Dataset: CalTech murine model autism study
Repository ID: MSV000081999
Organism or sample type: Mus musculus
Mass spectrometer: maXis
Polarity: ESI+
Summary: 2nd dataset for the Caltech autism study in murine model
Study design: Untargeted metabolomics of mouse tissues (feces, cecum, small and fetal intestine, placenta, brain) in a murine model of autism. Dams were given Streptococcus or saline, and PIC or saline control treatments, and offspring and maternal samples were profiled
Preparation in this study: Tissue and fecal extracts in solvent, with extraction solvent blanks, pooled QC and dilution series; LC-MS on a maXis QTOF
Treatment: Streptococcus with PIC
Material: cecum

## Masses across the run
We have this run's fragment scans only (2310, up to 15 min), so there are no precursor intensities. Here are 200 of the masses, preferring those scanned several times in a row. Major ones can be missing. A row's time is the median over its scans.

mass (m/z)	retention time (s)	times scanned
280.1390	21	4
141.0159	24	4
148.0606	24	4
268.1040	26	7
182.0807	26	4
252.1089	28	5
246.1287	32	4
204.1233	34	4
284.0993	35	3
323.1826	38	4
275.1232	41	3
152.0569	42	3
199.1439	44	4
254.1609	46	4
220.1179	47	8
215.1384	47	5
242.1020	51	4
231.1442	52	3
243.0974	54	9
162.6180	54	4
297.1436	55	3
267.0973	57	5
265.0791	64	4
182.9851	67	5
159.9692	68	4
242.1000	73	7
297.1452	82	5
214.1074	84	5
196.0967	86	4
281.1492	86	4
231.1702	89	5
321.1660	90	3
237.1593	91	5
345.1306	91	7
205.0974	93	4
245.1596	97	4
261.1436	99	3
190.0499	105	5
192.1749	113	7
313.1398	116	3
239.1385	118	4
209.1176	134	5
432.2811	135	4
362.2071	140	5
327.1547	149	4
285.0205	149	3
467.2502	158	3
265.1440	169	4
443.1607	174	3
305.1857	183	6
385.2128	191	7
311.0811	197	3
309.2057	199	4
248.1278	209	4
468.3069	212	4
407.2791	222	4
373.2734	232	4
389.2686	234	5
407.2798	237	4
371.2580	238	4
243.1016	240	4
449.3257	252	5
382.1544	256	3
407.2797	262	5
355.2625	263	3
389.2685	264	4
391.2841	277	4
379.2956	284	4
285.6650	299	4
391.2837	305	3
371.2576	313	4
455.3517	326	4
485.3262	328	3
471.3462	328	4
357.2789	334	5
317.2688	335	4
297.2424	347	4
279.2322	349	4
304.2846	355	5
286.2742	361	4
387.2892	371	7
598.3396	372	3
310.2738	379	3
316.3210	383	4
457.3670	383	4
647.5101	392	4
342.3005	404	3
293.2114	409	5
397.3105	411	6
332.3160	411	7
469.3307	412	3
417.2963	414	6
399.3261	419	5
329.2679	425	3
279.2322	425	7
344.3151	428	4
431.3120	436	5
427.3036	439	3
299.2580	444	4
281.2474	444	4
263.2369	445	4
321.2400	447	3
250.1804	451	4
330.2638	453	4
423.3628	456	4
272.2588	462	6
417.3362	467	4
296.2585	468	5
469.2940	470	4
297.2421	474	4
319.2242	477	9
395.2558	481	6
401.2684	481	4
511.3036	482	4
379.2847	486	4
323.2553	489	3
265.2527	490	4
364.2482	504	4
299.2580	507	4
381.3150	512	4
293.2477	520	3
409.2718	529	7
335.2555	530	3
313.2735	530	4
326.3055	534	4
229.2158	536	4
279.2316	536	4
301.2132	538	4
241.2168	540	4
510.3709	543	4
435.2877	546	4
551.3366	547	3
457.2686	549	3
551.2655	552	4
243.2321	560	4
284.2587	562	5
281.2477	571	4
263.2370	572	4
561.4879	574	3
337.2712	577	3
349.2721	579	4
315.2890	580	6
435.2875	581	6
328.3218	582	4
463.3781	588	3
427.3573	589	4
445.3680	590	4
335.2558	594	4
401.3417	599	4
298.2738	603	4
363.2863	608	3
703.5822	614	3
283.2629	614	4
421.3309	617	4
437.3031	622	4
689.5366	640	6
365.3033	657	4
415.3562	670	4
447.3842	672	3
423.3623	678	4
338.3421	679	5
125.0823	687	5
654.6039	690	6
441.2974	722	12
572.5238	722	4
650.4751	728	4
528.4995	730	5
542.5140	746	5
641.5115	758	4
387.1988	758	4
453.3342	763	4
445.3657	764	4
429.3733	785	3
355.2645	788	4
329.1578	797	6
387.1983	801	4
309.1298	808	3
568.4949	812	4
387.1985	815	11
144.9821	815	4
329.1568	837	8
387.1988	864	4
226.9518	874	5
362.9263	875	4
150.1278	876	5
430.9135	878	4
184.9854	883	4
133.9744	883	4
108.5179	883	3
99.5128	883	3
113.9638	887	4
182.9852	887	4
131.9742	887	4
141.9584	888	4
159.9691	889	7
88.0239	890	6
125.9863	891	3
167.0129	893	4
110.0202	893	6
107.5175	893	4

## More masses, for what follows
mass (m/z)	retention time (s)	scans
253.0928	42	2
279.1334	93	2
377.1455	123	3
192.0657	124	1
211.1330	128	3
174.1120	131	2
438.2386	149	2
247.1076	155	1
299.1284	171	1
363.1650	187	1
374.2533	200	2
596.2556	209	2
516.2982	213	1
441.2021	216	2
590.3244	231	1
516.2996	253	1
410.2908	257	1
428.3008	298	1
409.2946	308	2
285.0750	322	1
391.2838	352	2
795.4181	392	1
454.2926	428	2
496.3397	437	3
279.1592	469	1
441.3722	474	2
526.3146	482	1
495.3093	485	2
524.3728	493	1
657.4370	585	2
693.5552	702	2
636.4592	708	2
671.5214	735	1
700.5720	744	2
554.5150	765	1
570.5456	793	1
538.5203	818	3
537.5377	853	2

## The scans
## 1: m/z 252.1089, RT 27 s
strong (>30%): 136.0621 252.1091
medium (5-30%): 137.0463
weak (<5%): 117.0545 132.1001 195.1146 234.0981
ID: [M+H]+ of C10H13N5O3; best candidate, uncertain: Deoxyadenosine, Nc1ncnc2c1ncn2C1CC(O)C(CO)O1. Estimated probability 0.60.
Assigned peaks:
252.1091 C10H14N5O3+ (precursor)
137.0463 C5H5N4O+ (loss of C5H9NO2)
136.0621 C5H6N5+ (loss of C5H8O3)
Ranked candidates for C10H13N5O3 [M+H]+:
Deoxyadenosine, Nc1ncnc2c1ncn2C1CC(O)C(CO)O1 60%
5'-deoxyadenosine, CC1OC(n2cnc3c(N)ncnc32)C(O)C1O 4%
cordycepin, Nc1ncnc2c1ncn2C1OC(CO)CC1O 4%
not listed 32%

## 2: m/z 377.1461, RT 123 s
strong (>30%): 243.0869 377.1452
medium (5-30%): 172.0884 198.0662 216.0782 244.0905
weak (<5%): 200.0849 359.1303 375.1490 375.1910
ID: Riboflavin, Cc1cc2nc3c(=O)[nH]c(=O)nc-3n(CC(O)C(O)C(O)CO)c2cc1C or a close isomer (C17H20N4O6, [M+H]+). Estimated probability 0.94. Class: Pteridines and derivatives.
Assigned peaks:
377.1452 C17H21N4O6+ (precursor)
198.0662 C11H8N3O+ (loss of C6H13NO5)
Ranked candidates for C17H20N4O6 [M+H]+:
Riboflavin, Cc1cc2nc3c(=O)[nH]c(=O)nc-3n(CC(O)C(O)C(O)CO)c2cc1C 46%
not listed 54%

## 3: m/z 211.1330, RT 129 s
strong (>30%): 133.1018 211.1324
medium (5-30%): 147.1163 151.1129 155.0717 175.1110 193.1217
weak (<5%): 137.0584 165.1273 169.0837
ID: Level 3: C12H18O3 | [M+H]+ | Jasmonic acid or isomer | CCC=CCC1C(=O)CCC1CC(=O)O.
Assigned peaks:
211.1324 C12H19O3+ (precursor)
193.1217 C12H17O2+ (loss of H2O)
175.1110 C12H15O+ (loss of 2 H2O)
165.1273 C11H17O+ (loss of CH2O2)
155.0717 C8H11O3+ (loss of C4H8)
151.1129 C10H15O+ (loss of C2H4O2)
147.1163 C11H15+ (loss of CH2O2 + H2O)
133.1018 C10H13+ (loss of C2H6O3)

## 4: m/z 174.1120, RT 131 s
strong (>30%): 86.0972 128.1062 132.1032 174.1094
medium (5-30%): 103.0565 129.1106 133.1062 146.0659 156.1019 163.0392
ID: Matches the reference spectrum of N-acetyl-l-leucine. Formula C8H15NO3, ion [M+H]+, structure CC(=O)NC(CC(C)C)C(=O)O. Stereochemistry is not determined. Belongs to Organic acids and derivatives > Carboxylic acids and derivatives.
Assigned peaks:
156.1019 C8H14NO2+ (loss of H2O)
132.1032 C6H14NO2+ (loss of C2H2O)
128.1062 C7H14NO+ (loss of CH2O2)
86.0972 C5H12N+ (loss of C3H4O3)

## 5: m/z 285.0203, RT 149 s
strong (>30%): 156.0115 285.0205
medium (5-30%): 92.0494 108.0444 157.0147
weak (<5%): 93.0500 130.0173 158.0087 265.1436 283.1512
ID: Best structure, with high confidence: Sulfachloropyridazine, Nc1ccc(S(=O)(=O)Nc2ccc(Cl)nn2)cc1 (C10H9ClN4O2S, [M+H]+). Estimated probability 0.91.
Assigned peaks:
285.0205 C10H10ClN4O2S+ (precursor)
156.0115 C6H6NO2S+ (loss of C4H4ClN3)
130.0173 C4H5ClN3+ (loss of C6H5NO2S)
108.0444 C6H6NO+ (loss of C4H4ClN3OS)
92.0494 C6H6N+ (loss of C4H4ClN3O2S)
Ranked candidates for C10H9ClN4O2S [M+H]+:
Sulfachloropyridazine, Nc1ccc(S(=O)(=O)Nc2ccc(Cl)nn2)cc1 91%
Sulfaclozine, Nc1ccc(S(=O)(=O)Nc2cncc(Cl)n2)cc1 4%
not listed 5%

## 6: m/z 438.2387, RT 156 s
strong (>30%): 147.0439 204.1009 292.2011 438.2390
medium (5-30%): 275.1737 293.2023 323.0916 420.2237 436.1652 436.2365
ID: [M+H]+ of C25H31N3O4; probably Dicoumaroyl Spermidine, O=C(C=Cc1ccc(O)cc1)NCCCCNCCCNC(=O)C=Cc1ccc(O)cc1 or a near isomer. Estimated probability 0.82.
Assigned peaks:
438.2390 C25H32N3O4+ (precursor)
292.2011 C16H26N3O2+ (loss of C9H6O2)
275.1737 C16H23N2O2+ (loss of C9H9NO2)
204.1009 C12H14NO2+
147.0439 C9H7O2+
Ranked candidates for C25H31N3O4 [M+H]+:
Dicoumaroyl Spermidine, O=C(C=Cc1ccc(O)cc1)NCCCCNCCCNC(=O)C=Cc1ccc(O)cc1 32%
O=C1CC(c2ccc(O)cc2)NCCCN(C(=O)C=Cc2ccc(O)cc2)CCCCN1 17%
O=C1CC(c2ccc(O)cc2)NCCCCN(C(=O)C=Cc2ccc(O)cc2)CCCN1 (in silico) 3%
not listed 48%

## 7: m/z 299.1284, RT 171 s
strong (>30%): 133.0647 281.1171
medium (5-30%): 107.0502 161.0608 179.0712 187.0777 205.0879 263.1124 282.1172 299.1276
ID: [M+H]+ of C18H18O4; best candidate, uncertain: Enterolactone, O=C1OCC(Cc2cccc(O)c2)C1Cc1cccc(O)c1. Estimated probability 0.57.
Assigned peaks:
299.1276 C18H19O4+ (precursor)
281.1171 C18H17O3+ (loss of H2O)
179.0712 C10H11O3+ (loss of C8H8O)
161.0608 C10H9O2+ (loss of C8H10O2)
133.0647 C9H9O+ (loss of C9H10O3)
107.0502 C7H7O+ (loss of C11H12O3)
Ranked candidates for C18H18O4 [M+H]+:
Enterolactone, O=C1OCC(Cc2cccc(O)c2)C1Cc1cccc(O)c1 57%
O=C(O)CCc1ccc2c(c1)CCC(c1ccc(O)cc1)O2 (in silico) 3%
not listed 40%

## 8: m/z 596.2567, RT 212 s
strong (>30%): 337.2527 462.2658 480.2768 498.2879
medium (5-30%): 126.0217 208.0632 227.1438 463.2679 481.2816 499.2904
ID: [M+H]+ of C26H45NO10S2; a weak lead is 3-Sulfocholyltaurine, CC(CCC(=O)NCCS(=O)(=O)O)C1CCC2C3C(O)CC4CC(OS(=O)(=O)O)CCC4(C)C3CC(O)C12C or something close to it. Estimated probability 0.52.
Assigned peaks:
498.2879 C26H44NO6S+ (loss of H2O4S)
337.2527 C24H33O+
227.1438 C16H19O+
208.0632 C7H14NO4S+
126.0217 C2H8NO3S+
Ranked candidates for C26H45NO10S2 [M+H]+:
3-Sulfocholyltaurine, CC(CCC(=O)NCCS(=O)(=O)O)C1CCC2C3C(O)CC4CC(OS(=O)(=O)O)CCC4(C)C3CC(O)C12C 32%
CC(CCC(=O)NCCS(=O)(=O)O)C1CCC2C3C(OS(=O)(=O)O)CC4CC(O)CCC4(C)C3CC(O)C12C 7%
CC(CCC(=O)NCCS(=O)(=O)O)C1CCC2C3C(OS(=O)(=O)O)C(O)C4CC(O)CCC4(C)C3CCC12C 3%
not listed 58%

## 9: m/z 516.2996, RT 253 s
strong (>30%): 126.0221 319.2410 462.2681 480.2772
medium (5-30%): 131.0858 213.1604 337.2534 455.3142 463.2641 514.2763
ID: [M+H]+ of C26H45NO7S; a weak lead is Taurocholic acid, CC(CCC(=O)NCCS(=O)(=O)O)C1CCC2C3C(O)CC4CC(O)CCC4(C)C3CC(O)C12C or something close to it. Estimated probability 0.58.
Assigned peaks:
480.2772 C26H42NO5S+ (loss of 2 H2O)
462.2681 C26H40NO4S+ (loss of 3 H2O)
319.2410 C24H31+
131.0858 C10H11+
126.0221 C2H8NO3S+

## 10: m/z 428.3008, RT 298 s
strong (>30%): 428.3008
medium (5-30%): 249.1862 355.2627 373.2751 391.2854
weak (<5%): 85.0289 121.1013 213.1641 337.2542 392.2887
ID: [M+H]+ of CAR 16:2;O2, C23H41NO6 (rule-based lipid annotation).
Assigned peaks:
428.3008 C23H42NO6+ (precursor)
249.1862 C16H25O2+ (loss of C7H17NO4)
213.1641 C16H21+
121.1013 C9H13+
85.0289 C4H5O2+

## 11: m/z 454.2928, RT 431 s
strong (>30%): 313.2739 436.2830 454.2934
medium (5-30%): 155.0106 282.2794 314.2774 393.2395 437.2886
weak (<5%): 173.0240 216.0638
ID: lysophosphatidylethanolamine; LPE 16:0; C21H44NO7P; [M+H]+. The spectrum gives chain length, not branching or attachment site.
Assigned peaks:
454.2934 C21H45NO7P+ (precursor)
436.2830 C21H43NO6P+ (loss of H2O)
393.2395 C19H38O6P+ (loss of C2H7NO)
313.2739 C19H37O3+ (loss of C2H8NO4P)
282.2794 C18H36NO+ (loss of C3H9O6P)
155.0106 C3H8O5P+

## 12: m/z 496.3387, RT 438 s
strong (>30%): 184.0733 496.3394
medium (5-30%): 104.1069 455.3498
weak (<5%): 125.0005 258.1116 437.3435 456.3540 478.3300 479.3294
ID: lysophosphatidylcholine; LPC 16:0; C24H50NO7P; [M+H]+.
Assigned peaks:
496.3394 C24H51NO7P+ (precursor)
478.3300 C24H49NO6P+ (loss of H2O)
184.0733 C5H15NO4P+
125.0005 C2H6O4P+
104.1069 C5H14NO+

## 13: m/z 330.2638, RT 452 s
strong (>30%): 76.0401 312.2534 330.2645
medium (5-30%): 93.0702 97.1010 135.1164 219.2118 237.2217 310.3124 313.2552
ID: [M+H]+ of C18H35NO4. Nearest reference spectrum 3-hydroxyhexadecanoyl glycine, CCCCCCCCCCCCCC(O)CC(=O)NCC(=O)O; the fit is partial, so an isomer is as likely. The spectrum does not place double bonds or branches.
Assigned peaks:
330.2645 C18H36NO4+ (precursor)
312.2534 C18H34NO3+ (loss of H2O)
237.2217 C16H29O+ (loss of C2H7NO3)
219.2118 C16H27+
135.1164 C10H15+
97.1010 C7H13+
93.0702 C7H9+
76.0401 C2H6NO2+

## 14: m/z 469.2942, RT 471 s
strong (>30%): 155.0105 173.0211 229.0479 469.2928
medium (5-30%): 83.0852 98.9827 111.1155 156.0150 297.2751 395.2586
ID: [M+H]+ of LPG O-16:1, C22H45O8P. Estimated probability 0.92.
Assigned peaks:
469.2928 C22H46O8P+ (precursor)
395.2586 C19H40O6P+ (loss of C3H6O2)
173.0211 C3H10O6P+
155.0105 C3H8O5P+
111.1155 C8H15+
83.0852 C6H11+

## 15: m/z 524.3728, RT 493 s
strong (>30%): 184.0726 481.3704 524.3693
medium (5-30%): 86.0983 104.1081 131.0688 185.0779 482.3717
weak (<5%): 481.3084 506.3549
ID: Lipid: LPC 18:0 (C26H54NO7P, [M+H]+).
Assigned peaks:
524.3693 C26H55NO7P+ (precursor)
184.0726 C5H15NO4P+
104.1081 C5H14NO+

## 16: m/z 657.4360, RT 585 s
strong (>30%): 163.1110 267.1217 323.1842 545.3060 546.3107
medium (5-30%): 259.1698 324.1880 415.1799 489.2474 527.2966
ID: [M+H]+ of C39H60O8; best candidate, uncertain: CC(C)(C)c1cc(CCC(=O)OCC(CO)(CO)COC(=O)CCc2cc(C(C)(C)C)c(O)c(C(C)(C)C)c2)cc(C(C)(C)C)c1O. Estimated probability 0.58.
Assigned peaks:
527.2966 C31H43O7+ (loss of C8H18O)
489.2474 C27H37O8+ (loss of C12H24)
323.1842 C18H27O5+
267.1217 C14H19O5+
259.1698 C17H23O2+
163.1110 C11H15O+
Ranked candidates for C39H60O8 [M+H]+:
CC(C)(C)c1cc(CCC(=O)OCC(CO)(CO)COC(=O)CCc2cc(C(C)(C)C)c(O)c(C(C)(C)C)c2)cc(C(C)(C)C)c1O 58%
CC(C)(C)c1cc(CCC(=O)OCC(C)(COC(=O)CCc2cc(C(C)(C)C)c(O)c(C(C)(C)C)c2)C(O)O)cc(C(C)(C)C)c1O 4%
not listed 38%

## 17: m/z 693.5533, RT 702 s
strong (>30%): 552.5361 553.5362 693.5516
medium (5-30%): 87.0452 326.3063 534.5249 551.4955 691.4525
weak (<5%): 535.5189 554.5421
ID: Likely the lipid PE-Cer 35:0;O3 (C37H77N2O7P, [M+H]+). Estimated probability 0.89.
Assigned peaks:
693.5516 C37H78N2O7P+ (precursor)
552.5361 C35H70NO3+ (loss of C2H8NO4P)
534.5249 C35H68NO2+
326.3063 C20H40NO2+
87.0452 C4H7O2+

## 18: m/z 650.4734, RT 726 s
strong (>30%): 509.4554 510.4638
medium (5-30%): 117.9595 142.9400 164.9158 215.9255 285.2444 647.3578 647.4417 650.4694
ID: PE 29:0, C34H68NO8P, [M+H]+; phosphatidylethanolamine by its class-specific fragments. Only the total of carbons and double bonds is known.
Assigned peaks:
650.4694 C34H69NO8P+ (precursor)
509.4554 C32H61O4+ (loss of C2H8NO4P)
285.2444 C17H33O3+

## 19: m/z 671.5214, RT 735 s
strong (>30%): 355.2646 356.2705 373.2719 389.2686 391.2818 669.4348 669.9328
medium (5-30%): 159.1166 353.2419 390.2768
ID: [M+H]+ of C42H70O6; a weak lead is cholic acid-C18:2, CCCCCC=CCC=CCCCCCCCC(=O)OC1CCC2(C)C(C1)CC(O)C1C2CC(O)C2(C)C(C(C)CCC(=O)O)CCC12 or something close to it. Estimated probability 0.65.
Assigned peaks:
391.2818 C24H39O4+
389.2686 C24H37O4+
373.2719 C24H37O3+
355.2646 C24H35O2+
159.1166 C12H15+

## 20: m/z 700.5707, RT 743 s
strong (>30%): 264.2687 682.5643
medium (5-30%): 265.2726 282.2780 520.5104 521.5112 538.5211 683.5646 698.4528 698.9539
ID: HexCer 18:1;O2/16:0, C40H77NO8, [M+H]+; hexosylceramide by its class-specific fragments. Double-bond positions are not determined.
Assigned peaks:
682.5643 C40H76NO7+ (loss of H2O)
538.5211 C34H68NO3+ (loss of C6H10O5)
521.5112 C38H65+
520.5104 C34H66NO2+ (loss of C6H12O6)
282.2780 C18H36NO+
264.2687 C18H34N+

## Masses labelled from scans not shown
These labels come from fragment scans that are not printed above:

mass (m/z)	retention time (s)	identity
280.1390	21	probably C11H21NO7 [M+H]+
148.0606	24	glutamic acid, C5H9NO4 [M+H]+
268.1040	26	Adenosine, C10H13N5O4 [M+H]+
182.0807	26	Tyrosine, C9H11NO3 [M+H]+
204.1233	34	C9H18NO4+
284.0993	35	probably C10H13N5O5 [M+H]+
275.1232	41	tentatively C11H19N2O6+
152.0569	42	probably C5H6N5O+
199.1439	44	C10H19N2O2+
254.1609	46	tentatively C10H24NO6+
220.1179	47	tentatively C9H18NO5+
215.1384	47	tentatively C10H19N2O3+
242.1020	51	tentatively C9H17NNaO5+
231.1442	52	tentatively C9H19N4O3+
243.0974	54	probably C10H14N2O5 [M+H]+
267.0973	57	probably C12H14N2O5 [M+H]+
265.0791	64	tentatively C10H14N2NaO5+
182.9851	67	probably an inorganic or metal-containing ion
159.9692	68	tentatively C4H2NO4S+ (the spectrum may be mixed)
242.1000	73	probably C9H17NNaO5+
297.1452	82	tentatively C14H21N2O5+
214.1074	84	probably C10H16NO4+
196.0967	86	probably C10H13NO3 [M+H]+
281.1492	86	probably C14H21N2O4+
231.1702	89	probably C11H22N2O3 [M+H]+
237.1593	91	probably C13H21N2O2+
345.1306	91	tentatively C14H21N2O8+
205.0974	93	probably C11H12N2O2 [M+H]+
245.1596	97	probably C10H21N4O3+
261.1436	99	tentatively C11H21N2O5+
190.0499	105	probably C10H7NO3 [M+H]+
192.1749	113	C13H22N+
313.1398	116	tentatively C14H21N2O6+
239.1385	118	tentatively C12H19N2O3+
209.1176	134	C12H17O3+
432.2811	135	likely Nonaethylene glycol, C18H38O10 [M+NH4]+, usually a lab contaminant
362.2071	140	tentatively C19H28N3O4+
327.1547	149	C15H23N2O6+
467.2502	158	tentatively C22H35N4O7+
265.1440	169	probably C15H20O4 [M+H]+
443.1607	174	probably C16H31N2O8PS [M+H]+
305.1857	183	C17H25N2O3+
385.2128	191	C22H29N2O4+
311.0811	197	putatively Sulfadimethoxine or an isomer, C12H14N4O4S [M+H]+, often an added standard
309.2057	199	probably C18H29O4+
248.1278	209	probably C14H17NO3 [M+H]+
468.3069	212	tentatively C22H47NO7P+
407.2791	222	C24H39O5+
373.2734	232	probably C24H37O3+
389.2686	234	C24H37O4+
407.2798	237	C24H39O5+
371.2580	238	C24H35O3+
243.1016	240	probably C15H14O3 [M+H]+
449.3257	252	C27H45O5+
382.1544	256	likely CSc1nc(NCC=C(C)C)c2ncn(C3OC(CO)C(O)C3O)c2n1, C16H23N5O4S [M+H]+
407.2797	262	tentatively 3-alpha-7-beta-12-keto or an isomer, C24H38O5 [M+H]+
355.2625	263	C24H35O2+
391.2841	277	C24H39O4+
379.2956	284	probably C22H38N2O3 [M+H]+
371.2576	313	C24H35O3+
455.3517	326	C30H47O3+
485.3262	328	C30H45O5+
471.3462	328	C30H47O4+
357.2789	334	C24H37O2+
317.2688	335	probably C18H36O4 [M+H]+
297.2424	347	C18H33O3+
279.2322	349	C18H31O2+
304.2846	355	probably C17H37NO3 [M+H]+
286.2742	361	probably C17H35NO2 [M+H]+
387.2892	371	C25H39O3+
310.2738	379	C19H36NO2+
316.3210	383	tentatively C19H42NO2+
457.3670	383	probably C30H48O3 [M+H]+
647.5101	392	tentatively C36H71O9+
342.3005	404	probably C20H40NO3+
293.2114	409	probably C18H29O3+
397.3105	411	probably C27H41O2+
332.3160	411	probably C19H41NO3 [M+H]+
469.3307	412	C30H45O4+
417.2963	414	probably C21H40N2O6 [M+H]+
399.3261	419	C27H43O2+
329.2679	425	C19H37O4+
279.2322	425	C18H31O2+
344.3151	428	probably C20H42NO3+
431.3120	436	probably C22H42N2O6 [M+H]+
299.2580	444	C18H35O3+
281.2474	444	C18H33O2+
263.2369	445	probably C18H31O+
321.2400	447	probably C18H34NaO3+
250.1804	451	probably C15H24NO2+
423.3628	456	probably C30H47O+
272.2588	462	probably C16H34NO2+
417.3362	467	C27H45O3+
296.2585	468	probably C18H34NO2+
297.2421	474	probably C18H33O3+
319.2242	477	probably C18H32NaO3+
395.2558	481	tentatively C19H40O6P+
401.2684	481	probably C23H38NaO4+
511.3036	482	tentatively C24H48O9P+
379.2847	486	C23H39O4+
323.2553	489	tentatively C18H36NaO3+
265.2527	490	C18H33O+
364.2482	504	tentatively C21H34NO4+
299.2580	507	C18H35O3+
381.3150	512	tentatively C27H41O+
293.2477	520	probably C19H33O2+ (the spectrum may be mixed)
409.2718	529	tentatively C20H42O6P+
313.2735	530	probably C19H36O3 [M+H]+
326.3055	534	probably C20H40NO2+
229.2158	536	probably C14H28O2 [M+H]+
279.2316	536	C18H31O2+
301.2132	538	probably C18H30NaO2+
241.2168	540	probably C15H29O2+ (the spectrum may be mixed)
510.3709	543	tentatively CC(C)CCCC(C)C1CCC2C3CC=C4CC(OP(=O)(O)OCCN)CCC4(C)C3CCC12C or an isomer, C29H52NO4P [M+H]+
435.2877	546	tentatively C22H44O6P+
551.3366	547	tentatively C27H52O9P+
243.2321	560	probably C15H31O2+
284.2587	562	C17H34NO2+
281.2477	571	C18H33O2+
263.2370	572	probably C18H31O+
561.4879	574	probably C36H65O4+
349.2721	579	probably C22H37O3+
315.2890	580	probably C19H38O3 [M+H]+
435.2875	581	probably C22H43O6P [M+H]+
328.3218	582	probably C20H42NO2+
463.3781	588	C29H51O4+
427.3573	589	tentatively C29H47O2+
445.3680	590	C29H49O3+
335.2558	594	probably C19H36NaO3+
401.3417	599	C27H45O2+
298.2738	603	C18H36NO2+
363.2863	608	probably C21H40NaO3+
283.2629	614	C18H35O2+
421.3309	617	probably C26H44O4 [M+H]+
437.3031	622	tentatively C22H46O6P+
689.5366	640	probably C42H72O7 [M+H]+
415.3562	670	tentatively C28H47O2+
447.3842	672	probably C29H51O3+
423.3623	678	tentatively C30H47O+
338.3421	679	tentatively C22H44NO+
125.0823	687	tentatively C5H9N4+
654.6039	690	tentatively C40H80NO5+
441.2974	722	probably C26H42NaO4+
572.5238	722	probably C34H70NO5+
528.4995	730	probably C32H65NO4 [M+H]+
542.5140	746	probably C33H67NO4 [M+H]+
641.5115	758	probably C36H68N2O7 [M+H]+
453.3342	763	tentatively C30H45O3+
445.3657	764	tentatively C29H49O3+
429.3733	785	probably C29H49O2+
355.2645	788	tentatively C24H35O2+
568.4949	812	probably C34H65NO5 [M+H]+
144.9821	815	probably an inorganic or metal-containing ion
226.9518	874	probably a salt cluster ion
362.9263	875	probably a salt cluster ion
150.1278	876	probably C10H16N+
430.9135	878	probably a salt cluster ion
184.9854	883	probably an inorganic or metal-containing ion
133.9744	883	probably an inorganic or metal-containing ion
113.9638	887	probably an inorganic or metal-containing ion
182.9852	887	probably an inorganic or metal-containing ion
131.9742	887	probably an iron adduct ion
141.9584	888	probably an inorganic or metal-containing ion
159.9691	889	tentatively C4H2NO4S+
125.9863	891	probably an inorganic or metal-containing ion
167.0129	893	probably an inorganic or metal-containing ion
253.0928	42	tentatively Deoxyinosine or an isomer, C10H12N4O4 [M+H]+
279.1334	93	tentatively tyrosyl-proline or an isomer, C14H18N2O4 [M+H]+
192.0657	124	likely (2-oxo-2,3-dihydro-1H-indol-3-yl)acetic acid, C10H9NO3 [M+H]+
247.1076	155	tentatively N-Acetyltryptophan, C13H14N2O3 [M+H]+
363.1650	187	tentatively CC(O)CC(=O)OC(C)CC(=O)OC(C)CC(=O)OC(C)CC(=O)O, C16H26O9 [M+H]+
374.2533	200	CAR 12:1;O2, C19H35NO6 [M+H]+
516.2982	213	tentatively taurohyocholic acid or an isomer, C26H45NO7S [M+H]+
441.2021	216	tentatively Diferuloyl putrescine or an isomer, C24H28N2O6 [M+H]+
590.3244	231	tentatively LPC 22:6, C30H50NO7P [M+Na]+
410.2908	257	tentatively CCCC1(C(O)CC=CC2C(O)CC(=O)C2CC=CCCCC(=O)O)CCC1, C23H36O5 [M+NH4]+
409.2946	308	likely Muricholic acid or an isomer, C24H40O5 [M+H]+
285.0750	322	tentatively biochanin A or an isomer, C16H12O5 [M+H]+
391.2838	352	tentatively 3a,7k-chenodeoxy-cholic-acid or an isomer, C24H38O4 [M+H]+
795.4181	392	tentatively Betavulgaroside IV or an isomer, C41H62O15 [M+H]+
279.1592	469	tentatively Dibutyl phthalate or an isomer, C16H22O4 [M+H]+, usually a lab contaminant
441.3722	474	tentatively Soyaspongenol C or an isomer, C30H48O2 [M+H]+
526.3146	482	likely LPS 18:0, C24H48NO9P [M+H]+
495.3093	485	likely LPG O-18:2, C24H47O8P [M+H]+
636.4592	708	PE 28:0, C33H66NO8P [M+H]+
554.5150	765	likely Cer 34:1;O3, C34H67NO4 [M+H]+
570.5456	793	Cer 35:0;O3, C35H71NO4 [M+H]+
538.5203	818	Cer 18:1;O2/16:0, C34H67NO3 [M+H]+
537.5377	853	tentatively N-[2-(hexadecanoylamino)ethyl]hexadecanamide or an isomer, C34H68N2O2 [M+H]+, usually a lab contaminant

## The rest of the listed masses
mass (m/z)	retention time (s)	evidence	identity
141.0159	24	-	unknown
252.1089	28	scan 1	tentatively Deoxyadenosine, C10H13N5O3 [M+H]+
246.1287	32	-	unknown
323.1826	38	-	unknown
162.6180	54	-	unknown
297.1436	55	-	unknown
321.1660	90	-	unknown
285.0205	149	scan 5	Sulfachloropyridazine, C10H9ClN4O2S [M+H]+, often an added standard
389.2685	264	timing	probably [M+H-H2O]+ of the molecule that gives 407.2797 (tentatively 3-alpha-7-beta-12-keto or an isomer)
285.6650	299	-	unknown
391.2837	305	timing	probably [M+H-H2O]+ of the molecule that gives 409.2946 (likely Muricholic acid or an isomer)
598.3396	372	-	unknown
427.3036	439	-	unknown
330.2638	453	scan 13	tentatively 3-hydroxyhexadecanoyl glycine or an isomer, C18H35NO4 [M+H]+
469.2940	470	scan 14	LPG O-16:1, C22H45O8P [M+H]+
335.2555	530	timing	probably [M+Na]+ of the molecule that gives 313.2735 (C19H36O3)
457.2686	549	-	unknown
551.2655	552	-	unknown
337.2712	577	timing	probably [M+Na]+ of the molecule that gives 315.2890 (C19H38O3)
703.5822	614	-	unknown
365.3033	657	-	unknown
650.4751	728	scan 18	PE 29:0, C34H68NO8P [M+H]+
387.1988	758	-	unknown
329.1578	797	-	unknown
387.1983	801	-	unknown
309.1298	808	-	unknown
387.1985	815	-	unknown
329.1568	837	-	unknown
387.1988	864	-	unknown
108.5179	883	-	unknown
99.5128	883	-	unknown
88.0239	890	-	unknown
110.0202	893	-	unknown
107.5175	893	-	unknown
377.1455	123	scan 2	Riboflavin or an isomer, C17H20N4O6 [M+H]+
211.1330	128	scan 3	tentatively Jasmonic acid or an isomer, C12H18O3 [M+H]+
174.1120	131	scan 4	putatively N-acetyl-l-leucine or an isomer, C8H15NO3 [M+H]+
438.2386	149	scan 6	likely Dicoumaroyl Spermidine or an isomer, C25H31N3O4 [M+H]+
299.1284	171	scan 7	tentatively Enterolactone, C18H18O4 [M+H]+
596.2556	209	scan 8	tentatively 3-Sulfocholyltaurine or an isomer, C26H45NO10S2 [M+H]+
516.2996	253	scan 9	tentatively Taurocholic acid or an isomer, C26H45NO7S [M+H]+
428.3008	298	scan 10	CAR 16:2;O2, C23H41NO6 [M+H]+
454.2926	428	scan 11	LPE 16:0, C21H44NO7P [M+H]+
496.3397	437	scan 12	LPC 16:0, C24H50NO7P [M+H]+
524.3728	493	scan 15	LPC 18:0, C26H54NO7P [M+H]+
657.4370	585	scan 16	tentatively CC(C)(C)c1cc(CCC(=O)OCC(CO)(CO)COC(=O)CCc2cc(C(C)(C)C)c(O)c(C(C)(C)C)c2)cc(C(C)(C)C)c1O, C39H60O8 [M+H]+, usually a lab contaminant
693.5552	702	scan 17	likely PE-Cer 35:0;O3, C37H77N2O7P [M+H]+
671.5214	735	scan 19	tentatively cholic acid-C18:2 or an isomer, C42H70O6 [M+H]+
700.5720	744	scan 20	HexCer 18:1;O2/16:0, C40H77NO8 [M+H]+

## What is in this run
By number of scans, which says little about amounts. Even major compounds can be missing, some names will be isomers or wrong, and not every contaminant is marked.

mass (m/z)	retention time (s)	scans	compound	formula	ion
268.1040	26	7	Adenosine	C10H13N5O4	[M+H]+
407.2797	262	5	tentatively 3-alpha-7-beta-12-keto or an isomer	C24H38O5	[M+H]+
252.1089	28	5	tentatively Deoxyadenosine	C10H13N5O3	[M+H]+
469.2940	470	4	LPG O-16:1	C22H45O8P	[M+H]+
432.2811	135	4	likely Nonaethylene glycol, usually a lab contaminant	C18H38O10	[M+NH4]+
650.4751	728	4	PE 29:0	C34H68NO8P	[M+H]+
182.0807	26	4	Tyrosine	C9H11NO3	[M+H]+
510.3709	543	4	tentatively CC(C)CCCC(C)C1CCC2C3CC=C4CC(OP(=O)(O)OCCN)CCC4(C)C3CCC12C or an isomer	C29H52NO4P	[M+H]+
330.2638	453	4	tentatively 3-hydroxyhexadecanoyl glycine or an isomer	C18H35NO4	[M+H]+
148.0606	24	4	glutamic acid	C5H9NO4	[M+H]+
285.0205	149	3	Sulfachloropyridazine, often an added standard	C10H9ClN4O2S	[M+H]+
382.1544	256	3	likely CSc1nc(NCC=C(C)C)c2ncn(C3OC(CO)C(O)C3O)c2n1	C16H23N5O4S	[M+H]+
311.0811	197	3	putatively Sulfadimethoxine or an isomer, often an added standard	C12H14N4O4S	[M+H]+
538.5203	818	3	Cer 18:1;O2/16:0	C34H67NO3	[M+H]+
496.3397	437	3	LPC 16:0	C24H50NO7P	[M+H]+
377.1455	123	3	Riboflavin or an isomer	C17H20N4O6	[M+H]+
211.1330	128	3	tentatively Jasmonic acid or an isomer	C12H18O3	[M+H]+
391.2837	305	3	likely Muricholic acid or an isomer	C24H40O5	probably [M+H-H2O]+
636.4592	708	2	PE 28:0	C33H66NO8P	[M+H]+
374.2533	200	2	CAR 12:1;O2	C19H35NO6	[M+H]+
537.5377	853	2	tentatively N-[2-(hexadecanoylamino)ethyl]hexadecanamide or an isomer, usually a lab contaminant	C34H68N2O2	[M+H]+
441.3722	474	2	tentatively Soyaspongenol C or an isomer	C30H48O2	[M+H]+
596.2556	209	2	tentatively 3-Sulfocholyltaurine or an isomer	C26H45NO10S2	[M+H]+
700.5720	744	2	HexCer 18:1;O2/16:0	C40H77NO8	[M+H]+
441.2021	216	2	tentatively Diferuloyl putrescine or an isomer	C24H28N2O6	[M+H]+
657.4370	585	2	tentatively CC(C)(C)c1cc(CCC(=O)OCC(CO)(CO)COC(=O)CCc2cc(C(C)(C)C)c(O)c(C(C)(C)C)c2)cc(C(C)(C)C)c1O, usually a lab contaminant	C39H60O8	[M+H]+
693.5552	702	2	likely PE-Cer 35:0;O3	C37H77N2O7P	[M+H]+
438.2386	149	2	likely Dicoumaroyl Spermidine or an isomer	C25H31N3O4	[M+H]+
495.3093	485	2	likely LPG O-18:2	C24H47O8P	[M+H]+
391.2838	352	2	tentatively 3a,7k-chenodeoxy-cholic-acid or an isomer	C24H38O4	[M+H]+
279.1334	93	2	tentatively tyrosyl-proline or an isomer	C14H18N2O4	[M+H]+
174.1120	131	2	putatively N-acetyl-l-leucine or an isomer	C8H15NO3	[M+H]+
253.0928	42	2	tentatively Deoxyinosine or an isomer	C10H12N4O4	[M+H]+
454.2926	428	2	LPE 16:0	C21H44NO7P	[M+H]+
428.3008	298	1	CAR 16:2;O2	C23H41NO6	[M+H]+
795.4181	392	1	tentatively Betavulgaroside IV or an isomer	C41H62O15	[M+H]+
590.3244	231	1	tentatively LPC 22:6	C30H50NO7P	[M+Na]+
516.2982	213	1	tentatively taurohyocholic acid or an isomer	C26H45NO7S	[M+H]+
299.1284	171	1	tentatively Enterolactone	C18H18O4	[M+H]+
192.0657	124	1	likely (2-oxo-2,3-dihydro-1H-indol-3-yl)acetic acid	C10H9NO3	[M+H]+
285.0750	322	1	tentatively biochanin A or an isomer	C16H12O5	[M+H]+
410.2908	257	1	tentatively CCCC1(C(O)CC=CC2C(O)CC(=O)C2CC=CCCCC(=O)O)CCC1	C23H36O5	[M+NH4]+
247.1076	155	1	tentatively N-Acetyltryptophan	C13H14N2O3	[M+H]+
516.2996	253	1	tentatively Taurocholic acid or an isomer	C26H45NO7S	[M+H]+
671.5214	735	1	tentatively cholic acid-C18:2 or an isomer	C42H70O6	[M+H]+
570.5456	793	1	Cer 35:0;O3	C35H71NO4	[M+H]+
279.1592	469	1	tentatively Dibutyl phthalate or an isomer, usually a lab contaminant	C16H22O4	[M+H]+
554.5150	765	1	likely Cer 34:1;O3	C34H67NO4	[M+H]+
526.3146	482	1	likely LPS 18:0	C24H48NO9P	[M+H]+
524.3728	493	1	LPC 18:0	C26H54NO7P	[M+H]+
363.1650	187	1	tentatively CC(O)CC(=O)OC(C)CC(=O)OC(C)CC(=O)OC(C)CC(=O)O	C16H26O9	[M+H]+